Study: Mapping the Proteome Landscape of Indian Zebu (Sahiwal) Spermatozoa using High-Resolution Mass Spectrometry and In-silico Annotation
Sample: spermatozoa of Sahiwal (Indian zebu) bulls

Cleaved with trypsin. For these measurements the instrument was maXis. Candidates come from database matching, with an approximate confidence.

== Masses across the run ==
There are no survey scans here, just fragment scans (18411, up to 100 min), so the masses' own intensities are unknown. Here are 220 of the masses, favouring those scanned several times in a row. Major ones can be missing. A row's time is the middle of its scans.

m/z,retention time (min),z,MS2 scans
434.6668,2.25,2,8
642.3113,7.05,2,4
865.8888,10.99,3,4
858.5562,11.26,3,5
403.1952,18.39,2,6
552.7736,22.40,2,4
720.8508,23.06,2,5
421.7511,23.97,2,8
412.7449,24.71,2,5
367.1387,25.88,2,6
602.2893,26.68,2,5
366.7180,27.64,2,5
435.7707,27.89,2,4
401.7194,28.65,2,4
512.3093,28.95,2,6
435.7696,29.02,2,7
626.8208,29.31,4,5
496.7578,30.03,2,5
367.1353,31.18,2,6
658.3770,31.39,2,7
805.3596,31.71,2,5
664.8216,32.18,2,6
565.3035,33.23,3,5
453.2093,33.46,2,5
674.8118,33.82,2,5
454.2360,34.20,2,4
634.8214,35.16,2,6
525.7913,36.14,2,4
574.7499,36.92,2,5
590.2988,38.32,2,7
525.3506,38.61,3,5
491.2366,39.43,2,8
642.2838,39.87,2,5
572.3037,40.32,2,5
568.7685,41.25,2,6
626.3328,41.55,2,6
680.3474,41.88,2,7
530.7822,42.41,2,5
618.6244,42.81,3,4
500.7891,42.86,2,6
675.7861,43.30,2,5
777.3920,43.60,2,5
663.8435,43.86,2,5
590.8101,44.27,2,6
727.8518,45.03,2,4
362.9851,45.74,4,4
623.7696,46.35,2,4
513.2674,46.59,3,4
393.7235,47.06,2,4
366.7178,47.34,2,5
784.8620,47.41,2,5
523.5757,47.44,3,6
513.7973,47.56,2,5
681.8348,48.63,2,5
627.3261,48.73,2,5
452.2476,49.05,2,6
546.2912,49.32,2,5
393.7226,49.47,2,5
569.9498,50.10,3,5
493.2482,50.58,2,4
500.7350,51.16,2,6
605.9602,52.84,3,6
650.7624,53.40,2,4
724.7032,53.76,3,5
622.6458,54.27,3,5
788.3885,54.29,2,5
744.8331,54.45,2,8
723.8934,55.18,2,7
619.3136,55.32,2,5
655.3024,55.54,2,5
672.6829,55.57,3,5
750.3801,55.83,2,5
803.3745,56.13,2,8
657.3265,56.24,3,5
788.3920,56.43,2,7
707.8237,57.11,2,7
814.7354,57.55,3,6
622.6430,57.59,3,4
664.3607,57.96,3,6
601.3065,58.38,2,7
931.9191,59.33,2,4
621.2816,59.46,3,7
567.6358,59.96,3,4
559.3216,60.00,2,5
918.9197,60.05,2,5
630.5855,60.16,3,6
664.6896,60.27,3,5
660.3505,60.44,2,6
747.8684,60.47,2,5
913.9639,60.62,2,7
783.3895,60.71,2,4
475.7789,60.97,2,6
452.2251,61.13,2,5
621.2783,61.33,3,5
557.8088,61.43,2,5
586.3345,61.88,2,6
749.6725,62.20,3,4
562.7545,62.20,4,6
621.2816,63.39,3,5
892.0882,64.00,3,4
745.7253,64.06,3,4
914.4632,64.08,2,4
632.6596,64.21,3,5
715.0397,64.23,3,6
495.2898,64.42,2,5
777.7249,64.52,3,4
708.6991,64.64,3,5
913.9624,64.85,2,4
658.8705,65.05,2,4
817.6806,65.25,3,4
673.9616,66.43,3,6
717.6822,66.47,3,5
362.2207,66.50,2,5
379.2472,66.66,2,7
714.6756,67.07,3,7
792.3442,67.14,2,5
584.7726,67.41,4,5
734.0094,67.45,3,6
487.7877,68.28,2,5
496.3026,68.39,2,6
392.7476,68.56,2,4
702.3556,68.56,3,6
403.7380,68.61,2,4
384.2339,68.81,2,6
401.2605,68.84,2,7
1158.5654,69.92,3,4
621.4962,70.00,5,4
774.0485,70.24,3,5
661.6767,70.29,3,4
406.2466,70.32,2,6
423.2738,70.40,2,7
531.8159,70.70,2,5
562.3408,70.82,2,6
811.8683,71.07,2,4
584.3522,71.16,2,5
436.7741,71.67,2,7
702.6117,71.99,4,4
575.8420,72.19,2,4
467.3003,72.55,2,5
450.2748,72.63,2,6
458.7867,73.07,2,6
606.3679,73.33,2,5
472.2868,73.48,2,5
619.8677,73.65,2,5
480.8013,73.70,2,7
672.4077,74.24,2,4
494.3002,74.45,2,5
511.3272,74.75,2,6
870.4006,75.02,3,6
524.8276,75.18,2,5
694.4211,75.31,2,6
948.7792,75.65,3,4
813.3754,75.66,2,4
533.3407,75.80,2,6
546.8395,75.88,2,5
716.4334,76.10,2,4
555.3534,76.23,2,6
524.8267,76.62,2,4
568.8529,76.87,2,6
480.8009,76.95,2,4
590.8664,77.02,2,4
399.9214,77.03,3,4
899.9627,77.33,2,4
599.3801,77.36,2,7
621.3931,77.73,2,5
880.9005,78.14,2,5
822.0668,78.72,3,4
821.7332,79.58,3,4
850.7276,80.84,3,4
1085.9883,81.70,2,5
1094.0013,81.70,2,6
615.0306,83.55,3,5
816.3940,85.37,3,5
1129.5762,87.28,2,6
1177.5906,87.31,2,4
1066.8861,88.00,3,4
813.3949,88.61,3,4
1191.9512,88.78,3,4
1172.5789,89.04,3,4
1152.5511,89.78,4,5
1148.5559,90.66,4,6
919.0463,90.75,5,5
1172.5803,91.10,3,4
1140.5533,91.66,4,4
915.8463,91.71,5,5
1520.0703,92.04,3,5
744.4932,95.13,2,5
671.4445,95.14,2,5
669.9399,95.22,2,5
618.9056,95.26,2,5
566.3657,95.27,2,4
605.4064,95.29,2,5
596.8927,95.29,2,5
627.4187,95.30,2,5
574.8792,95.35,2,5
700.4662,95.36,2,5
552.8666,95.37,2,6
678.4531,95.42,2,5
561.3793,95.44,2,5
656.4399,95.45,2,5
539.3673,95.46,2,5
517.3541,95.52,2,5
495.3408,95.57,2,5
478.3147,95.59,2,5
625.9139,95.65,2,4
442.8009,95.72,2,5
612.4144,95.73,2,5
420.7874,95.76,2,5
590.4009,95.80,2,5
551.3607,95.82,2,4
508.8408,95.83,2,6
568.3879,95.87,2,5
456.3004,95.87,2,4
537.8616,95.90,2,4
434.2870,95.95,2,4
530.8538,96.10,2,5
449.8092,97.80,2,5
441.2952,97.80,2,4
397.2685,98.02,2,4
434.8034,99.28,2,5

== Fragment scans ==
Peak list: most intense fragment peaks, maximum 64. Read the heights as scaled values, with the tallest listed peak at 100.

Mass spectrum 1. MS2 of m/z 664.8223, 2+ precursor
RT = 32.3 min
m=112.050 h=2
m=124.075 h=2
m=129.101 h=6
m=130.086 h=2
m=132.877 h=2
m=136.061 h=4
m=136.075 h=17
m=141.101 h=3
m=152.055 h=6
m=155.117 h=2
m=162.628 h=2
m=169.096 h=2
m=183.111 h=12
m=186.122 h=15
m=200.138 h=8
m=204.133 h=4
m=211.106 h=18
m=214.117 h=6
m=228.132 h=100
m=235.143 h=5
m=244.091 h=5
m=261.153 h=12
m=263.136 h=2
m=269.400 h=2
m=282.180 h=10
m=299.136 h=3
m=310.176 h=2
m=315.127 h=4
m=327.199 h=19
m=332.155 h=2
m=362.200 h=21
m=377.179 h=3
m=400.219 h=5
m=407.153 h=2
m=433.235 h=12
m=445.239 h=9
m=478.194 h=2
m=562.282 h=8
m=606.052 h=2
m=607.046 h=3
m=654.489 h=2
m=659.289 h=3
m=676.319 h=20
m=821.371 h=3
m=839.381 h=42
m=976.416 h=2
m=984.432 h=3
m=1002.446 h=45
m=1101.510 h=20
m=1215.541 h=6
Fragment assignments:
204.133,y2
261.153,y3
362.200,y4
433.235,y5
562.282,y6
676.319,y7
839.381,y8
1002.446,y9
1101.510,y10
228.132,b2
327.199,b3
129.101,y1-H2O
130.086,y1-NH3
186.122,y2-H2O
659.289,y7-NH3
821.371,y8-H2O
984.432,y9-H2O
211.106,b2-NH3
310.176,b3-NH3
200.138,a2
214.117,NV internal
235.143,VY-CO internal
244.091,NE internal
263.136,VY internal
315.127,NEA internal
377.179,NVY internal
407.153,YNE internal
136.075,immonium Y
First choice: INVYYNEATGGK
Conf.: 99%
Alternative assignments: nothing close

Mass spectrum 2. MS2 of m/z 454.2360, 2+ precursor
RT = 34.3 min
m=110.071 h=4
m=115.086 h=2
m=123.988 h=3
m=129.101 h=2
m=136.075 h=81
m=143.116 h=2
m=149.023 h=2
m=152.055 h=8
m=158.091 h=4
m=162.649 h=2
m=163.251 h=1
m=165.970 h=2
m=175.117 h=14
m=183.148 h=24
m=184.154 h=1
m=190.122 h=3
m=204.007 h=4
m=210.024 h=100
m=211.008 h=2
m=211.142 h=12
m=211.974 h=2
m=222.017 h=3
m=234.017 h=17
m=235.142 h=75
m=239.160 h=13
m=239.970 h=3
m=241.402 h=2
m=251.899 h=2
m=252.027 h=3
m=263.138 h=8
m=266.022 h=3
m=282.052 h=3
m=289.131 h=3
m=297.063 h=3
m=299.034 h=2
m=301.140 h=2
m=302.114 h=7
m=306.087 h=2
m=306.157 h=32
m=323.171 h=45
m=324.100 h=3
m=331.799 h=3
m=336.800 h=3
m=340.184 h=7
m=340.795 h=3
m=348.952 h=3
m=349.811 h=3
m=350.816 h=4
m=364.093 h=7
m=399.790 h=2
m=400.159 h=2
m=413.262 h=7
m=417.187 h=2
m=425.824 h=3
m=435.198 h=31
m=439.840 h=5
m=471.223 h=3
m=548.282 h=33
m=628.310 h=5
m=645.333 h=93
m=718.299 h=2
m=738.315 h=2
Fragment assignments:
175.117,y1
306.157,y2
435.198,y3
548.282,y4
645.333,y5
323.171,y5 2+
263.138,b2
158.091,y1-NH3
289.131,y2-NH3
417.187,y3-H2O
628.310,y5-NH3
235.142,a2
183.148,PL-CO internal
211.142,PL internal
340.184,PLE internal
471.223,PLEM internal
136.075,immonium Y
First choice: YVPLEMR
Conf.: 99%
Alternative assignments: nothing close

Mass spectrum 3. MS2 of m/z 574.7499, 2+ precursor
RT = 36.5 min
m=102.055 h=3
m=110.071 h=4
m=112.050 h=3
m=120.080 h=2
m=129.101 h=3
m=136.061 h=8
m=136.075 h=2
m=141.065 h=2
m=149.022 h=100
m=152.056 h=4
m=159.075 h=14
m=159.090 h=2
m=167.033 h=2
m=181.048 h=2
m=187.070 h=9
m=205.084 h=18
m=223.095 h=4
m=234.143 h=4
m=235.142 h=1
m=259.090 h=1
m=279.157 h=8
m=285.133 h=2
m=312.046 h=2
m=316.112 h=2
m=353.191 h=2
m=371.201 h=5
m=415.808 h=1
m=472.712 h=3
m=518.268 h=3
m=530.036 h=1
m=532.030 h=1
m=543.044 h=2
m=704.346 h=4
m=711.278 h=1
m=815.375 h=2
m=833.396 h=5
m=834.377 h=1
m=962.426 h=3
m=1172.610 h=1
Fragment assignments:
234.143,y2
371.201,y3
518.268,y4
704.346,y5
833.396,y6
962.426,y7
187.070,b2
316.112,b3
129.101,y1-H2O
353.191,y3-H2O
815.375,y6-H2O
472.712,y7-H2O 2+
159.075,a2
102.055,immonium E
110.071,immonium H
120.080,immonium F
159.090,immonium W
First choice: DAEEWFHSK
Conf.: 99%
Alternative assignments: nothing close

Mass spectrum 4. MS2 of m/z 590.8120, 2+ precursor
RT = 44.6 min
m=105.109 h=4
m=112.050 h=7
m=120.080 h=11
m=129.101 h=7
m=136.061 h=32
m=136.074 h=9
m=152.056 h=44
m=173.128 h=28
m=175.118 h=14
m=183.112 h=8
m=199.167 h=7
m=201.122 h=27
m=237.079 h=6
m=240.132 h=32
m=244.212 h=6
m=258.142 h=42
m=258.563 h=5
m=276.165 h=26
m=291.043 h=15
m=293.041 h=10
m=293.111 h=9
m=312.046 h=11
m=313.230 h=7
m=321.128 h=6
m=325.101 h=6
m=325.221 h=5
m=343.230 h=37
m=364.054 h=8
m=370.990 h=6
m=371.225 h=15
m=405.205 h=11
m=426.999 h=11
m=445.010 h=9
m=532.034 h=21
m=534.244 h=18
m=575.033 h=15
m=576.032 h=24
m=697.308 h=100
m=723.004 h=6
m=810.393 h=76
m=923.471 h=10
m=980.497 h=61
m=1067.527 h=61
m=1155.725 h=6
Fragment assignments:
175.118,y1
276.165,y2
405.205,y3
534.244,y4
697.308,y5
810.393,y6
923.471,y7
980.497,y8
1067.527,y9
201.122,b2
258.142,b3
371.225,b4
183.112,b2-H2O
240.132,b3-H2O
173.128,a2
343.230,a4
293.111,YE internal
136.074,immonium Y
First choice: ISGLIYEETR
Conf.: 99%
Alternative assignments: nothing close

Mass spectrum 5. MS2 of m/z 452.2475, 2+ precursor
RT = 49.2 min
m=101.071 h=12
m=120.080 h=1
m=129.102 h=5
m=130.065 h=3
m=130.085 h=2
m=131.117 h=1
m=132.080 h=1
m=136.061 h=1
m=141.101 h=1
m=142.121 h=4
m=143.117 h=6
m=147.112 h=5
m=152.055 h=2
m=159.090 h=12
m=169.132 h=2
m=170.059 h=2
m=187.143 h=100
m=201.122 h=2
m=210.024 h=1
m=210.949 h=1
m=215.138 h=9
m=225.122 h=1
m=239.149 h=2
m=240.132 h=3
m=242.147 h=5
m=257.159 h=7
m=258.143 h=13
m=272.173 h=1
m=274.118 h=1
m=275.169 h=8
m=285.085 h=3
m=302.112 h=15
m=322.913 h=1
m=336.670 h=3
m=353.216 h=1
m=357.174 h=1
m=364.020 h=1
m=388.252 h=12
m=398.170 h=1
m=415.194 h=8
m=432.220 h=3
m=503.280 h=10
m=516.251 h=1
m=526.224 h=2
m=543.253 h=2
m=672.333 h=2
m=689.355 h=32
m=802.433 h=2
Fragment assignments:
147.112,y1
275.169,y2
388.252,y3
503.280,y4
689.355,y5
802.433,y6
215.138,b2
129.102,y1-H2O
130.085,y1-NH3
257.159,y2-H2O
258.143,y2-NH3
672.333,y5-NH3
336.670,y5-NH3 2+
187.143,a2
242.147,IQ internal
274.118,WD-CO internal
302.112,WD internal
357.174,DIQ internal
415.194,LWD internal
543.253,WDIQ internal
101.071,immonium Q
159.090,immonium W
First choice: TLWDIQK
Conf.: 99%
Alternative assignments: nothing close

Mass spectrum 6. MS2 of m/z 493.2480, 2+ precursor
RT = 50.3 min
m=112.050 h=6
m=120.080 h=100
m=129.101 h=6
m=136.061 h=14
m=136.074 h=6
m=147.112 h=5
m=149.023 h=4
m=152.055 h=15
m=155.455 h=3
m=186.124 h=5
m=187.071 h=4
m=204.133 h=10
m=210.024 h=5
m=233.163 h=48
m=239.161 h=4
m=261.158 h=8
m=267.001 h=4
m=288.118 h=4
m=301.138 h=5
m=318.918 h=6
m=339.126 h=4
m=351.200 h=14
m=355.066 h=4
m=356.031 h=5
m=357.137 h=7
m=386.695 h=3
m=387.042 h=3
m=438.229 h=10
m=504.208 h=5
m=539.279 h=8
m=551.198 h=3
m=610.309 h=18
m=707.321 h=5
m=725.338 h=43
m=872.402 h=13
Fragment assignments:
147.112,y1
204.133,y2
351.200,y3
438.229,y4
539.279,y5
610.309,y6
725.338,y7
872.402,y8
261.158,b2
129.101,y1-H2O
186.124,y2-H2O
707.321,y7-H2O
233.163,a2
187.071,DA internal
288.118,DAT internal
120.080,immonium F
First choice: LFDATSFGK
Conf.: 99%
Alternative assignments: nothing close

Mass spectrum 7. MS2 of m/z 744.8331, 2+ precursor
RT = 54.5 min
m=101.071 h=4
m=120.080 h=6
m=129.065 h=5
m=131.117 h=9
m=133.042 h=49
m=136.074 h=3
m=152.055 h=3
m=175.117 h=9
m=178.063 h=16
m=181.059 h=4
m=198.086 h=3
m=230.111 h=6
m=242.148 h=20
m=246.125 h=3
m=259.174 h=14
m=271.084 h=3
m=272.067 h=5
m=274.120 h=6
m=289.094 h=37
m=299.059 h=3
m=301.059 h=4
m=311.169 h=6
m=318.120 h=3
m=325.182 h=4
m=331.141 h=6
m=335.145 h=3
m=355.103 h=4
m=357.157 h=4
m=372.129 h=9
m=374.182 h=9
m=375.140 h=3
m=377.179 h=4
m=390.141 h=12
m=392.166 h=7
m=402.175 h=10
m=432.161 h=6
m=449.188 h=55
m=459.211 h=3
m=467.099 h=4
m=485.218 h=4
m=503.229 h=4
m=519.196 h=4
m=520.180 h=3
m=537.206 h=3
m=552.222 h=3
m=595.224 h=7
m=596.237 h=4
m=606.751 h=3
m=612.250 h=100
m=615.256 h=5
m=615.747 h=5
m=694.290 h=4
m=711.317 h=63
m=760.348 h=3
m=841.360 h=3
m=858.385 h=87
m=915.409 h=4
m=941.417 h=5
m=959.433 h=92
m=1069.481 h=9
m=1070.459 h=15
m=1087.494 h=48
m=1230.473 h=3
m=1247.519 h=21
Fragment assignments:
175.117,y1
335.145,y2
392.166,y3
449.188,y4
612.250,y5
711.317,y6
858.385,y7
959.433,y8
1087.494,y9
1247.519,y10
129.065,b2
242.148,b3
402.175,b4
318.120,y2-NH3
375.140,y3-NH3
432.161,y4-NH3
595.224,y5-NH3
694.290,y6-NH3
841.360,y7-NH3
941.417,y8-H2O
1069.481,y9-H2O
1070.459,y9-NH3
615.256,y10-H2O 2+
615.747,y10-NH3 2+
101.071,a2
374.182,a4
230.111,QT internal
246.125,LC(+57.02)-CO internal
274.120,LC(+57.02) internal
289.094,C(+57.02)Q internal
331.141,GLC(+57.02) internal
372.129,C(+57.02)QT-H2O internal
377.179,QTF internal
390.141,C(+57.02)QT internal
537.206,C(+57.02)QTF internal
120.080,immonium F
133.042,immonium C(cam)
136.074,immonium Y
First choice: AGLC(+57.02)QTFVYGGC(+57.02)R
Conf.: 99%
Alternative assignments: nothing close

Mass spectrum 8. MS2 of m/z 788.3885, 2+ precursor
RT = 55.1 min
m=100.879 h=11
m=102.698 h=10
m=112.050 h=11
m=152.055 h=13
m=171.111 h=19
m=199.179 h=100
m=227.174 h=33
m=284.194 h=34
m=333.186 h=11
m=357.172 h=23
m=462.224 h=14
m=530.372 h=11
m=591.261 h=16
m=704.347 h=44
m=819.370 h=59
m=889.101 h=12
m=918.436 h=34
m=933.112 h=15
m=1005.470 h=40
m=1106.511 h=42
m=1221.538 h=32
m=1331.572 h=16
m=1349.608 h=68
Fragment assignments:
333.186,y3
462.224,y4
591.261,y5
704.347,y6
819.370,y7
918.436,y8
1005.470,y9
1106.511,y10
1221.538,y11
1349.608,y13
227.174,b2
284.194,b3
1331.572,y13-H2O
199.179,a2
171.111,LG internal
357.172,LGAD internal
First choice: ILGADTSVDLEETGR
Conf.: 99%
Alternative assignments: nothing close

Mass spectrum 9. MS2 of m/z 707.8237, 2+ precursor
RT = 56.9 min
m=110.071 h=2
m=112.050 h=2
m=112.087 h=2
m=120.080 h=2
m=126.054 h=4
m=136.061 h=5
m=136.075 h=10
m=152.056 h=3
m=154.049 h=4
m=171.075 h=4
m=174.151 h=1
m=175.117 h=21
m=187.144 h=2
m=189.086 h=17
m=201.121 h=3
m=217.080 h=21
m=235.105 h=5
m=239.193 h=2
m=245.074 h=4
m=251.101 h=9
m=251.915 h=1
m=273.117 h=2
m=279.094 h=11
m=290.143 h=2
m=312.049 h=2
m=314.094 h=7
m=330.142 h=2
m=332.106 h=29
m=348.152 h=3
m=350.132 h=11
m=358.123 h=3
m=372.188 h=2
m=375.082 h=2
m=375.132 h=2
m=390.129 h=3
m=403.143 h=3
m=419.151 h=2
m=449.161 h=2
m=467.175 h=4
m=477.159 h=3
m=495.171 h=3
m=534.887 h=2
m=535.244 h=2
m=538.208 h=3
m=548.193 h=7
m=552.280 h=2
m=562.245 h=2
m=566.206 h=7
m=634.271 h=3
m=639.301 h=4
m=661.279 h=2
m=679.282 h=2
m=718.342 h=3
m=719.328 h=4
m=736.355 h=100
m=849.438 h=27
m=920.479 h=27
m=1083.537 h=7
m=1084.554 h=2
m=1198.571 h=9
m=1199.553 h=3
Fragment assignments:
175.117,y1
290.143,y2
552.280,y4
639.301,y5
736.355,y6
849.438,y7
920.479,y8
1083.537,y9
1198.571,y10
217.080,b2
332.106,b3
495.171,b4
566.206,b5
679.282,b6
273.117,y2-NH3
372.188,y3-NH3
535.244,y4-NH3
718.342,y6-H2O
719.328,y6-NH3
314.094,b3-H2O
477.159,b4-H2O
548.193,b5-H2O
661.279,b6-H2O
189.086,a2
467.175,a4
538.208,a5
235.105,YA internal
245.074,ED internal
251.101,SY internal
279.094,DY internal
330.142,PSY-H2O internal
348.152,PSY internal
350.132,DYA internal
562.245,PSYVD internal
112.087,immonium R-NH3
136.075,immonium Y
First choice: SEDYALPSYVDR
Conf.: 99%
Alternative assignments: nothing close

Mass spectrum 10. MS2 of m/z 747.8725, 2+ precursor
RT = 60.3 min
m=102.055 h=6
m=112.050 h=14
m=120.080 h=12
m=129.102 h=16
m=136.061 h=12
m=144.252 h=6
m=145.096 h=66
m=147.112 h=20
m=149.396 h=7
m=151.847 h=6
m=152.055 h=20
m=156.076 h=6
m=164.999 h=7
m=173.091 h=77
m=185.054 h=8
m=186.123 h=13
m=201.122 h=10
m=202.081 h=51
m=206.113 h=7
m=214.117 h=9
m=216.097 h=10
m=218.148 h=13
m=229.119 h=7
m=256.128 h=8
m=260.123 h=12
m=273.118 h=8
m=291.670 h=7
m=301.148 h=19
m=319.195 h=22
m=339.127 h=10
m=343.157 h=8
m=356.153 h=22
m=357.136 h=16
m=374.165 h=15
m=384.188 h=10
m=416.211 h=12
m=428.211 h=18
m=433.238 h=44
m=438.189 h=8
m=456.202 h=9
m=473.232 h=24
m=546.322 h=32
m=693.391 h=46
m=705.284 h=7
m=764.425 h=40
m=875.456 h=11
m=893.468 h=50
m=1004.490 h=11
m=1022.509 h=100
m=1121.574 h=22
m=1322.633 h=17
Fragment assignments:
147.112,y1
218.148,y2
319.195,y3
433.238,y4
546.322,y5
693.391,y6
764.425,y7
893.468,y8
1022.509,y9
1121.574,y10
173.091,b2
260.123,b3
374.165,b4
473.232,b5
129.102,y1-H2O
201.122,y2-NH3
416.211,y4-NH3
875.456,y8-H2O
1004.490,y9-H2O
356.153,b4-H2O
357.136,b4-NH3
456.202,b5-NH3
145.096,a2
186.123,NV-CO internal
202.081,SN internal
214.117,NV internal
216.097,NT internal
229.119,VE internal
273.118,ASN internal
301.148,SNV internal
343.157,NVE internal
102.055,immonium E
120.080,immonium F
First choice: TASNVEEAFINTAK
Conf.: 99%
Alternative assignments: nothing close

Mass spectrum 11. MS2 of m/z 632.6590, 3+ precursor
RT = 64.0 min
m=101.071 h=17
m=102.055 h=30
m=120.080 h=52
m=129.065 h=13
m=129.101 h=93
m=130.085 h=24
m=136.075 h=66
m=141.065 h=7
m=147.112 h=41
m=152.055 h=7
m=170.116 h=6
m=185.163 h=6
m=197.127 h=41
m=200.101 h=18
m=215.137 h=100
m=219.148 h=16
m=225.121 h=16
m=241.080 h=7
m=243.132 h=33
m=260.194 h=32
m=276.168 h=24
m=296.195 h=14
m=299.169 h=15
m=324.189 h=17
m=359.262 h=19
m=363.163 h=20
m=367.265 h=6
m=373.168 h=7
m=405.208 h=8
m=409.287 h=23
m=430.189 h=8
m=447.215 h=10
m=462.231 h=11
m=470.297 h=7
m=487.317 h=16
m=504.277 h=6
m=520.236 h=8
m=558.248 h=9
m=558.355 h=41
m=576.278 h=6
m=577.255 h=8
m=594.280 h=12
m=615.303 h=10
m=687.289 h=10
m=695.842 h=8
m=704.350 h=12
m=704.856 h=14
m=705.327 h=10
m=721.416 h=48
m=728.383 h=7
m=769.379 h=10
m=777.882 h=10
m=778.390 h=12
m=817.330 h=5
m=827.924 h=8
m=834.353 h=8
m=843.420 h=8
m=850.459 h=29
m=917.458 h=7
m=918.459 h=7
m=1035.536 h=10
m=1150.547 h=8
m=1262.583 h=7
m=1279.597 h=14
Fragment assignments:
147.112,y1
260.194,y2
359.262,y3
487.317,y4
558.355,y5
721.416,y6
850.459,y7
1035.536,y9
1279.597,y11
704.350,y12 2+
777.882,y13 2+
243.132,b2
705.327,b12 2+
129.101,y1-H2O
130.085,y1-NH3
470.297,y4-NH3
1262.583,y11-NH3
695.842,y12-NH3 2+
769.379,y13-NH3 2+
225.121,b2-H2O
324.189,b3-H2O
728.383,b6-H2O
843.420,b7-H2O
102.055,a1
215.137,a2
200.101,AQ internal
276.168,FK internal
299.169,AQV internal
363.163,YAQ internal
373.168,KED internal
405.208,FKE internal
430.189,KEDG internal
462.231,YAQV internal
504.277,VFKE internal
520.236,FKED internal
101.071,immonium Q
120.080,immonium F
136.075,immonium Y
704.856,y12 2+ iso1
778.390,y13 2+ iso1
First choice: ELVFKEDGQEYAQVIK
Conf.: 99%
Alternative assignments: nothing close

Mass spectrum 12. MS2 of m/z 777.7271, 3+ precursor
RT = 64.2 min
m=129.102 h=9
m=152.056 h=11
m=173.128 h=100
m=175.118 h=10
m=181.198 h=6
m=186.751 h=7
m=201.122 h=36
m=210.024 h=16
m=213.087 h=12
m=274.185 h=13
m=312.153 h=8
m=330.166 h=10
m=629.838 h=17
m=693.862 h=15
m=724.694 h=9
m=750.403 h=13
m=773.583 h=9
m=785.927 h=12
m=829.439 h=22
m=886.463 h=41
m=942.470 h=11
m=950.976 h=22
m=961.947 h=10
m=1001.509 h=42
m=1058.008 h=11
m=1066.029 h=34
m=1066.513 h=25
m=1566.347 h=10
Fragment assignments:
175.118,y1
274.185,y2
629.838,y10 2+
693.862,y11 2+
750.403,y12 2+
785.927,y13 2+
829.439,y14 2+
886.463,y15 2+
950.976,y16 2+
1001.509,y17 2+
1066.029,y18 2+
201.122,b2
330.166,b3
942.470,y16-NH3 2+
312.153,b3-H2O
173.128,a2
First choice: SLETENSALQLQVTEREEVR
Conf.: 99%
Alternative assignments: nothing close

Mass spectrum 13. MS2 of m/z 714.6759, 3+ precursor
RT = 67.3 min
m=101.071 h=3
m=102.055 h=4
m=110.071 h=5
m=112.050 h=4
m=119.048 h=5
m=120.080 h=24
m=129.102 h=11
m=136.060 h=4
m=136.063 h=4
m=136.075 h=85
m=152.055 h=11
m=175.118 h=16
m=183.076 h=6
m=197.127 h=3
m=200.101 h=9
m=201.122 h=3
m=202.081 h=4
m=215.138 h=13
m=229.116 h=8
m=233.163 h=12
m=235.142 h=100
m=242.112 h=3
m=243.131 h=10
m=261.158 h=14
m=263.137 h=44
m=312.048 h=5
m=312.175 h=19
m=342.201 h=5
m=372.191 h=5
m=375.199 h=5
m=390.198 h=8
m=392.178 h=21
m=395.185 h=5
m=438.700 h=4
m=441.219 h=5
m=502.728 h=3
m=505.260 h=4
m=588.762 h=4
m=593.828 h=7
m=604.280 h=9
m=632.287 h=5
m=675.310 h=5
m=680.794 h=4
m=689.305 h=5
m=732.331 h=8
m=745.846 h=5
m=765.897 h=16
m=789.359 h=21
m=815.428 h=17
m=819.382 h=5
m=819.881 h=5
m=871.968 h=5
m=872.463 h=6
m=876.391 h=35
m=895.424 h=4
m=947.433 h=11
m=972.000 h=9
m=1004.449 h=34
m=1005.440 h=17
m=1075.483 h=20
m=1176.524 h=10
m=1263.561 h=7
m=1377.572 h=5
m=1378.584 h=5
Fragment assignments:
175.118,y1
312.175,y2
441.219,y3
604.280,y4
675.310,y5
732.331,y6
789.359,y7
395.185,y7 2+
876.391,y8
438.700,y8 2+
947.433,y9
1004.449,y10
502.728,y10 2+
1075.483,y11
1176.524,y12
588.762,y12 2+
1263.561,y13
632.287,y13 2+
689.305,y14 2+
745.846,y15 2+
819.382,y16 2+
263.137,b2
392.178,b3
505.260,b4
680.794,y14-NH3 2+
235.142,a2
200.101,AGA internal
201.122,VE-CO internal
202.081,NS internal
215.138,EL-CO internal
229.116,VE internal
233.163,LF-CO internal
243.131,EL internal
261.158,LF internal
342.201,VEL internal
372.191,ELF-H2O internal
375.199,FLN internal
390.198,ELF internal
102.055,immonium E
110.071,immonium H
120.080,immonium F
136.075,immonium Y
819.881,y16 2+ iso1
First choice: YVELFLNSTAGASGGAYEHR
Conf.: 99%
Alternative assignments: nothing close

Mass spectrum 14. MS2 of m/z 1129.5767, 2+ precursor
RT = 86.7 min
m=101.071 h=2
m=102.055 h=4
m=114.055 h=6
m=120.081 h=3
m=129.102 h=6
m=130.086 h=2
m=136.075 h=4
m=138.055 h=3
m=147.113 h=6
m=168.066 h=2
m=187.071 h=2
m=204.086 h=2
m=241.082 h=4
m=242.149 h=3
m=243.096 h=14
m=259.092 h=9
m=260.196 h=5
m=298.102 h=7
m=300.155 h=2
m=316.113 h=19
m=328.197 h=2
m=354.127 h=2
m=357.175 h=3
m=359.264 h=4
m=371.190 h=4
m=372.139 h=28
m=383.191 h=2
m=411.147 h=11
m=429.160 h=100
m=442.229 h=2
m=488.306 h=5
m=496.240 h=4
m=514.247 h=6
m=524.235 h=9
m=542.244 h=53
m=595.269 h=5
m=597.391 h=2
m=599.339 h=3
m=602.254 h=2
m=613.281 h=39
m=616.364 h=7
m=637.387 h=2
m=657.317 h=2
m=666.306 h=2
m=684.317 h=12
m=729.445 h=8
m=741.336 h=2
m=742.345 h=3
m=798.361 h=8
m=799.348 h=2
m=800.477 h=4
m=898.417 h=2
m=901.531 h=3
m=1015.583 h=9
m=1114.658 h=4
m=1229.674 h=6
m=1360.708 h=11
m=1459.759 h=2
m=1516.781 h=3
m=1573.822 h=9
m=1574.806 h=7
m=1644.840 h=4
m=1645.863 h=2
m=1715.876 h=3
Fragment assignments:
147.113,y1
260.196,y2
359.264,y3
488.306,y4
616.364,y5
729.445,y6
800.477,y7
901.531,y8
1015.583,y9
1114.658,y10
1229.674,y11
1360.708,y12
1459.759,y13
1516.781,y14
1573.822,y15
1644.840,y16
1715.876,y17
742.345,b8
799.348,b9
898.417,b10
129.102,y1-H2O
130.086,y1-NH3
599.339,y5-NH3
242.149,GIA internal
298.102,EEG-H2O internal
300.155,EGI internal
316.113,EEG internal
357.175,QEV internal
371.190,LQE internal
442.229,ALQE internal
101.071,immonium Q
102.055,immonium E
First choice: (+43.01)-AEEGIAAGGVMDVNTALQEVLK
Conf.: 80%
Alternative assignments: another sequence or form, probability 20%

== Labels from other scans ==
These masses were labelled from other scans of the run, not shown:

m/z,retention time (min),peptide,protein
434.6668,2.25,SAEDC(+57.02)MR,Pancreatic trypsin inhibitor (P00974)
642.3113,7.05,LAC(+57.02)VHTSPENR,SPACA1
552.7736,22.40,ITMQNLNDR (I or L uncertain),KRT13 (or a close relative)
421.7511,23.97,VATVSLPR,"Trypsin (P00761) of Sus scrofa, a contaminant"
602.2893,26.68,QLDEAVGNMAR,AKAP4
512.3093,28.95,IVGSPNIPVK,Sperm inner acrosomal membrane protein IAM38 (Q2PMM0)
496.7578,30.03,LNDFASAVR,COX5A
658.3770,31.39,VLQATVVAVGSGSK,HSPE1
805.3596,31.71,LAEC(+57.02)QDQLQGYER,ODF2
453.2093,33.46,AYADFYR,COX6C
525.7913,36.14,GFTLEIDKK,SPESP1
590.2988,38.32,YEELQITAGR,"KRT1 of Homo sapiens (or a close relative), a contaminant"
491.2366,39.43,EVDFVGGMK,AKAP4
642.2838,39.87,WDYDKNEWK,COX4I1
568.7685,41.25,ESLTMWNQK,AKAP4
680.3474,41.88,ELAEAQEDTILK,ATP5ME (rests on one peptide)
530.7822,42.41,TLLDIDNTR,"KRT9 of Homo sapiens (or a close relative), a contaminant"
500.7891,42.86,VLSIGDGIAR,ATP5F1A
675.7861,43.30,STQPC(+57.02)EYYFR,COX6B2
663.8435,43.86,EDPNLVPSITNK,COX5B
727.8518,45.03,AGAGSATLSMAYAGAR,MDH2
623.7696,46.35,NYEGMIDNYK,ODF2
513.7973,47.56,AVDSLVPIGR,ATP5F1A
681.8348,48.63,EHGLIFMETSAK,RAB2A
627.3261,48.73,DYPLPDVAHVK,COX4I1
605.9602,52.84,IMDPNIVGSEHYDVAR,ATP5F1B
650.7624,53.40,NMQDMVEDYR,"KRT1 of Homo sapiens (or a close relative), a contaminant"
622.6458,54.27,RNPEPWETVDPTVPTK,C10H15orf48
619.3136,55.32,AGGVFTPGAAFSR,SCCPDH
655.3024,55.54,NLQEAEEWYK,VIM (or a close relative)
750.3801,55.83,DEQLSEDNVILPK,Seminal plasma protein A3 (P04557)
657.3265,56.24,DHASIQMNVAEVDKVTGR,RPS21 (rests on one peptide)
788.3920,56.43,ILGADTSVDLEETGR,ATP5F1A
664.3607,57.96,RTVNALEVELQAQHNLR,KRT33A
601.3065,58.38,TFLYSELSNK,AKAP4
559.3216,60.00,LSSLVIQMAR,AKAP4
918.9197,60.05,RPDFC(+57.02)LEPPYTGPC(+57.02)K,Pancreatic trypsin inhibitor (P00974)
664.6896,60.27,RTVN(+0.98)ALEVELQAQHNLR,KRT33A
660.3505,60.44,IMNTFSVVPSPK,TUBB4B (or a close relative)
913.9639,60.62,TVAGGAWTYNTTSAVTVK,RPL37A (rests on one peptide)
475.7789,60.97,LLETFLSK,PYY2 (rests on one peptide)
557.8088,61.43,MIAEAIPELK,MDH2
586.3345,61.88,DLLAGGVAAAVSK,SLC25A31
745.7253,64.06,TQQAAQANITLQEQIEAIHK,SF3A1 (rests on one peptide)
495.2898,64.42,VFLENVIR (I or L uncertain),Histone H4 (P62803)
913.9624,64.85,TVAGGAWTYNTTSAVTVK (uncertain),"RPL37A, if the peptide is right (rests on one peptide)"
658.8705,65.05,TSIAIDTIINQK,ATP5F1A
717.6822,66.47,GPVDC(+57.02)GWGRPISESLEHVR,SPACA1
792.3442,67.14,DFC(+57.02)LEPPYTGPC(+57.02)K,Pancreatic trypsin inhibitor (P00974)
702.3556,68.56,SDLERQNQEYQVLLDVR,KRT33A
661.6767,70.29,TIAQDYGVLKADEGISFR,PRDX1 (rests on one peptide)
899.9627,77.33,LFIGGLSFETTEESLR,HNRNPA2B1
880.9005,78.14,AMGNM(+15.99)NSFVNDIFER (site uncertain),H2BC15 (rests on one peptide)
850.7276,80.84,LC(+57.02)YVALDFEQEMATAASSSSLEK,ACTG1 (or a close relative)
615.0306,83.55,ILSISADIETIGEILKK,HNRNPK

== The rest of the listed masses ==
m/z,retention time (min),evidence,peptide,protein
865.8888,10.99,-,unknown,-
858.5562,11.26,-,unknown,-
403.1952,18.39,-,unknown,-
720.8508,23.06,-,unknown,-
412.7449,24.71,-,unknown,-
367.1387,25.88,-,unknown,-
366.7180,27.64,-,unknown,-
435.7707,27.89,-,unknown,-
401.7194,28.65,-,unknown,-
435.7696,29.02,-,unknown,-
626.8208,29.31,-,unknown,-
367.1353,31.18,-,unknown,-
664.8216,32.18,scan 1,INVYYNEATGGK,TUBB4B
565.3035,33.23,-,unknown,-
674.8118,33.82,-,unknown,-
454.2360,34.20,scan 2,YVPLEMR,SPESP1
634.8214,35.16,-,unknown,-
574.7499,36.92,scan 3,DAEEWFHSK,KRT13
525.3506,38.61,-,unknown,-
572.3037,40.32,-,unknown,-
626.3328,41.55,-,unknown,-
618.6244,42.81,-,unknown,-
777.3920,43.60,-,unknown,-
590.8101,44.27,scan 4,ISGLIYEETR,Histone H4 (P62803)
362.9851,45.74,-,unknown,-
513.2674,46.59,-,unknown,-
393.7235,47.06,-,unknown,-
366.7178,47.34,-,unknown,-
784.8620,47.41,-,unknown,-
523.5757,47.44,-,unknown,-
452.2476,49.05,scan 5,TLWDIQK,LDHAL6B
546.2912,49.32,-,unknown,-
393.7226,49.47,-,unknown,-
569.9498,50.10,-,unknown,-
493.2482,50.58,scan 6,LFDATSFGK,SLC25A31
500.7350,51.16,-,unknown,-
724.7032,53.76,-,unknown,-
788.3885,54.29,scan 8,ILGADTSVDLEETGR,ATP5F1A
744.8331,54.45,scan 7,AGLC(+57.02)QTFVYGGC(+57.02)R,Pancreatic trypsin inhibitor (P00974)
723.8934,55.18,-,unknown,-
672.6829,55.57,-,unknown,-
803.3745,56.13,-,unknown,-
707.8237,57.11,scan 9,SEDYALPSYVDR,COX4I1
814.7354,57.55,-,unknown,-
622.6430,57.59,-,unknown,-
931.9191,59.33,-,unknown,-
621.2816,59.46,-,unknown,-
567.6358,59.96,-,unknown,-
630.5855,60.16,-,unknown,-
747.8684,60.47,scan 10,TASNVEEAFINTAK,RAB2A
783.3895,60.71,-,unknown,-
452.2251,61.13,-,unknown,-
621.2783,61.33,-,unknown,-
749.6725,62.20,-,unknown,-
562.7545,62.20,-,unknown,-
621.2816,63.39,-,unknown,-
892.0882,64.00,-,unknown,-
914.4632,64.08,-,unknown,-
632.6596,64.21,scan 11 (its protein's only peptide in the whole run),ELVFKEDGQEYAQVIK,EIF1AX (rests on one peptide)
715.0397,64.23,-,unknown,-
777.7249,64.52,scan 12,SLETENSALQLQVTEREEVR,LMNB1
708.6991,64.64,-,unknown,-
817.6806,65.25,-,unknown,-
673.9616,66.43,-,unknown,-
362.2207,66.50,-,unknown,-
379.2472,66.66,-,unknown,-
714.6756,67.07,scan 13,YVELFLNSTAGASGGAYEHR,HNRNPH1
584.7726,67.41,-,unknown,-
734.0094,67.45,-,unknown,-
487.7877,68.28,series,"probably an ethoxylated polymer, one of a series with steps of C2H4O",-
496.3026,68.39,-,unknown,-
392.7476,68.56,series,"probably an ethoxylated polymer, one of a series with steps of C2H4O",-
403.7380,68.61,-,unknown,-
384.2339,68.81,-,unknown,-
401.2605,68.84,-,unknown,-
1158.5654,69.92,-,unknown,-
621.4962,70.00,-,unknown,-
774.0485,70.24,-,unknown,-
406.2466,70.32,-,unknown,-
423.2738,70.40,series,"probably an ethoxylated polymer, one of a series with steps of C2H4O",-
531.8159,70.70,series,"probably an ethoxylated polymer, one of a series with steps of C2H4O",-
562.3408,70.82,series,"probably an ethoxylated polymer, one of a series with steps of C2H4O",-
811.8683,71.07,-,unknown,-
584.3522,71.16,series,"probably an ethoxylated polymer, one of a series with steps of C2H4O",-
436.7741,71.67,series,"probably an ethoxylated polymer, one of a series with steps of C2H4O",-
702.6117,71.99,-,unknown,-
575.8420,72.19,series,"probably an ethoxylated polymer, one of a series with steps of C2H4O",-
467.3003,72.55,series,"probably an ethoxylated polymer, one of a series with steps of C2H4O",-
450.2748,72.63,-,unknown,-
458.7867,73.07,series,"probably an ethoxylated polymer, one of a series with steps of C2H4O",-
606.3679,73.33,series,"probably an ethoxylated polymer, one of a series with steps of C2H4O",-
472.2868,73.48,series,"probably an ethoxylated polymer, one of a series with steps of C2H4O",-
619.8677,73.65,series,"probably an ethoxylated polymer, one of a series with steps of C2H4O",-
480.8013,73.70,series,"probably an ethoxylated polymer, one of a series with steps of C2H4O",-
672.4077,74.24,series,"probably an ethoxylated polymer, one of a series with steps of C2H4O",-
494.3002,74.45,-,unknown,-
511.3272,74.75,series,"probably an ethoxylated polymer, one of a series with steps of C2H4O",-
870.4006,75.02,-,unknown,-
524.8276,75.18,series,"probably an ethoxylated polymer, one of a series with steps of C2H4O",-
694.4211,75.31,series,"probably an ethoxylated polymer, one of a series with steps of C2H4O",-
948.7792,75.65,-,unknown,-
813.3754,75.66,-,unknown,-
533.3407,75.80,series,"probably an ethoxylated polymer, one of a series with steps of C2H4O",-
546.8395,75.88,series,"probably an ethoxylated polymer, one of a series with steps of C2H4O",-
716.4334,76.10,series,"probably an ethoxylated polymer, one of a series with steps of C2H4O",-
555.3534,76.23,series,"probably an ethoxylated polymer, one of a series with steps of C2H4O",-
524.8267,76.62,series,"probably an ethoxylated polymer, one of a series with steps of C2H4O",-
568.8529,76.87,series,"probably an ethoxylated polymer, one of a series with steps of C2H4O",-
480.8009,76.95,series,"probably an ethoxylated polymer, one of a series with steps of C2H4O",-
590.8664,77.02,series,"probably an ethoxylated polymer, one of a series with steps of C2H4O",-
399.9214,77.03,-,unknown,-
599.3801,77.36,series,"probably an ethoxylated polymer, one of a series with steps of C2H4O",-
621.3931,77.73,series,"probably an ethoxylated polymer, one of a series with steps of C2H4O",-
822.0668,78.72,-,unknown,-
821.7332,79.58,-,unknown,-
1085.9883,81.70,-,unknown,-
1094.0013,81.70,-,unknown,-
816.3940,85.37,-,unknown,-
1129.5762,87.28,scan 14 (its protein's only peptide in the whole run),(+43.01)-AEEGIAAGGVMDVNTALQEVLK (uncertain),"RPS12, if the peptide is right (rests on one peptide)"
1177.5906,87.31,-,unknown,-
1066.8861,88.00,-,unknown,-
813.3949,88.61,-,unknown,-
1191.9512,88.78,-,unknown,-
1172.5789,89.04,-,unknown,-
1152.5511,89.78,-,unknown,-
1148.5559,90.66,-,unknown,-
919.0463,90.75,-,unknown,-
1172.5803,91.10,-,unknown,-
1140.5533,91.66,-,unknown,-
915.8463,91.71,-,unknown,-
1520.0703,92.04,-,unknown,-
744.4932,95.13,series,"probably an ethoxylated polymer, one of a series with steps of C2H4O",-
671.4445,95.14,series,"probably an ethoxylated polymer, one of a series with steps of C2H4O",-
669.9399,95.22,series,"probably an ethoxylated polymer, one of a series with steps of C2H4O",-
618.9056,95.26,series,"probably an ethoxylated polymer, one of a series with steps of C2H4O",-
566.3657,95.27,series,"probably an ethoxylated polymer, one of a series with steps of C2H4O",-
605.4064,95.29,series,"probably an ethoxylated polymer, one of a series with steps of C2H4O",-
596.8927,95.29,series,"probably an ethoxylated polymer, one of a series with steps of C2H4O",-
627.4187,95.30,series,"probably an ethoxylated polymer, one of a series with steps of C2H4O",-
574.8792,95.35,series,"probably an ethoxylated polymer, one of a series with steps of C2H4O",-
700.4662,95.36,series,"probably an ethoxylated polymer, one of a series with steps of C2H4O",-
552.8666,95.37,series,"probably an ethoxylated polymer, one of a series with steps of C2H4O",-
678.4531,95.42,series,"probably an ethoxylated polymer, one of a series with steps of C2H4O",-
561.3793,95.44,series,"probably an ethoxylated polymer, one of a series with steps of C2H4O",-
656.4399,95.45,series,"probably an ethoxylated polymer, one of a series with steps of C2H4O",-
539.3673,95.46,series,"probably an ethoxylated polymer, one of a series with steps of C2H4O",-
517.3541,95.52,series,"probably an ethoxylated polymer, one of a series with steps of C2H4O",-
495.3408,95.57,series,"probably an ethoxylated polymer, one of a series with steps of C2H4O",-
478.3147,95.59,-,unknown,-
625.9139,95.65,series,"probably an ethoxylated polymer, one of a series with steps of C2H4O",-
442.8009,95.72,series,"probably an ethoxylated polymer, one of a series with steps of C2H4O",-
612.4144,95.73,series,"probably an ethoxylated polymer, one of a series with steps of C2H4O",-
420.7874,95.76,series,"probably an ethoxylated polymer, one of a series with steps of C2H4O",-
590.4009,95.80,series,"probably an ethoxylated polymer, one of a series with steps of C2H4O",-
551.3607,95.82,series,"probably an ethoxylated polymer, one of a series with steps of C2H4O",-
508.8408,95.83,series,"probably an ethoxylated polymer, one of a series with steps of C2H4O",-
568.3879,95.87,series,"probably an ethoxylated polymer, one of a series with steps of C2H4O",-
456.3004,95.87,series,"probably an ethoxylated polymer, one of a series with steps of C2H4O",-
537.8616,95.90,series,"probably an ethoxylated polymer, one of a series with steps of C2H4O",-
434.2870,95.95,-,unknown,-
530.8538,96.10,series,"probably an ethoxylated polymer, one of a series with steps of C2H4O",-
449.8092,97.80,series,"probably an ethoxylated polymer, one of a series with steps of C2H4O",-
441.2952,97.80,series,"probably an ethoxylated polymer, one of a series with steps of C2H4O",-
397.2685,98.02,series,"probably an ethoxylated polymer, one of a series with steps of C2H4O",-
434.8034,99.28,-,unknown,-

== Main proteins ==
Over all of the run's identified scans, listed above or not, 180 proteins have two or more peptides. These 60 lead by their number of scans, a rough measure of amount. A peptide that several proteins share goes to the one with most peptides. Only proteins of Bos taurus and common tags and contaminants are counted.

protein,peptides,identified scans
"Keratin, type II cuticular Hb1 (KRT81, Q148H4)",4,322
"KRT33A protein (KRT33A, A5PJJ1)",17,229
"60 kDa heat shock protein, mitochondrial (HSPD1, G3N0R5)",17,94
"A-kinase anchoring protein 4 (AKAP4, A0AAA9TLT7)",24,79
"Heterogeneous nuclear ribonucleoproteins A2/B1 (HNRNPA2B1, Q2HJ60)",6,64
"Keratin, type II cytoskeletal 1 (KRT1, P04264, Homo sapiens), a common contaminant",21,57
"IF rod domain-containing protein (KRT13, A0A3Q1LJB2)",14,54
"ATP synthase F(1) complex subunit alpha, mitochondrial (ATP5F1A, P19483)",15,51
"Histone H2B type 1-K (H2BC12, Q2M2T1) (or a close relative)",3,50
"Tubulin beta-4B chain (TUBB4B, Q3MHM5)",19,45
"ATP synthase F(1) complex catalytic subunit beta, mitochondrial (ATP5F1B, P00829)",13,39
"Outer dense fiber protein 2 (ODF2, Q2T9U2)",20,37
"Vimentin (VIM, P48616)",7,35
Pancreatic trypsin inhibitor (P00974),4,34
"Tubulin alpha-3 chain (TUBA3, Q32KN8)",14,33
"Histone H2A.J (H2AJ, Q3ZBX9) (or a close relative)",11,33
"Trypsin (P00761, Sus scrofa), a common contaminant",9,27
"Elongation factor 1-alpha 1 (EEF1A1, P68103)",2,27
"KRT4 protein (KRT4, A4IFP2)",16,26
"Stress-70 protein, mitochondrial (HSPA9, Q3ZCH0)",9,26
"Cytochrome c oxidase subunit 4 isoform 1, mitochondrial (COX4I1, P00423)",6,26
"Malate dehydrogenase, mitochondrial (MDH2, Q32LG3)",11,25
"Heterogeneous nuclear ribonucleoprotein A1 (HNRNPA1, P09867)",8,25
"Glyceraldehyde-3-phosphate dehydrogenase, testis-specific (GAPDHS, Q2KJE5)",12,24
Histone H4 (P62803),12,24
"Sperm acrosome membrane-associated protein 1 (SPACA1, Q2YDG7)",8,24
"Heterogeneous nuclear ribonucleoprotein H1 (HNRNPH1, A0A3Q1MIM4)",5,24
"A-kinase anchor protein 3 (AKAP3, O77797)",14,23
"Sperm equatorial segment protein 1 (SPESP1, Q32KL7)",10,22
"Alpha-enolase (ENO1, Q9XSJ4)",10,22
"Keratin, type I cytoskeletal 10 (KRT10, P13645, Homo sapiens), a common contaminant",10,22
"Keratin, type I cytoskeletal 9 (KRT9, P35527, Homo sapiens), a common contaminant",9,22
"10 kDa heat shock protein, mitochondrial (HSPE1, P61603)",7,21
"RAB2A, member RAS oncogene family (RAB2A, A0A3Q1MHX8)",8,20
"ADP/ATP translocase 4 (SLC25A31, Q2YDD9)",6,20
Sperm inner acrosomal membrane protein IAM38 (Q2PMM0),6,20
"Actin, cytoplasmic 2 (ACTG1, P63258)",10,19
"Chromosome 3 C1orf56 homolog (C3H1orf56, F1MF73)",7,17
"Phospholipid hydroperoxide glutathione peroxidase (GPX4, Q9N2J2)",7,15
"Non-selective voltage-gated ion channel VDAC2 (VDAC2, P68002)",6,15
"Aconitate hydratase, mitochondrial (ACO2, P20004)",9,14
"ATP synthase peripheral stalk subunit d, mitochondrial (ATP5PD, P13620)",6,13
"Acrosin (ACR, G5E5C6)",6,13
"Cytochrome c oxidase subunit 5B, mitochondrial (COX5B, P00428)",5,13
"Heat shock protein HSP 90-beta (HSP90AB1, Q76LV1)",4,13
"Peroxiredoxin-5, mitochondrial (PRDX5, Q9BGI1)",7,12
"Glutathione S-transferase (GSTM3, Q2KIV8)",7,12
"Prohibitin 1 (PHB1, Q3T165)",6,12
"Cytochrome c oxidase subunit 6B2 (COX6B2, Q6YFP9)",5,12
"Cytochrome b-c1 complex subunit 2, mitochondrial (UQCRC2, P23004)",7,11
"Heterogeneous nuclear ribonucleoprotein C (C1/C2) (HNRPC, Q3SX47)",5,11
"Cytochrome c oxidase subunit 6C (COX6C, P04038)",4,11
"Cytochrome b-c1 complex subunit 7 (UQCRB, P00129)",4,11
"IQ motif containing N (IQCN, A0A3Q1MGG8)",9,10
"Citrate synthase, mitochondrial (CS, Q29RK1)",5,10
"Nucleophosmin (NPM1, Q3T160)",5,10
"Nucleolin (NCL, E1B8K6)",5,10
"Sperm acrosome developmental regulator (SPACDR, Q2T9X5)",4,10
"Cytochrome c oxidase subunit 5A, mitochondrial (COX5A, P00426)",4,10
"Heterogeneous nuclear ribonucleoprotein K (HNRNPK, Q3T0D0)",3,10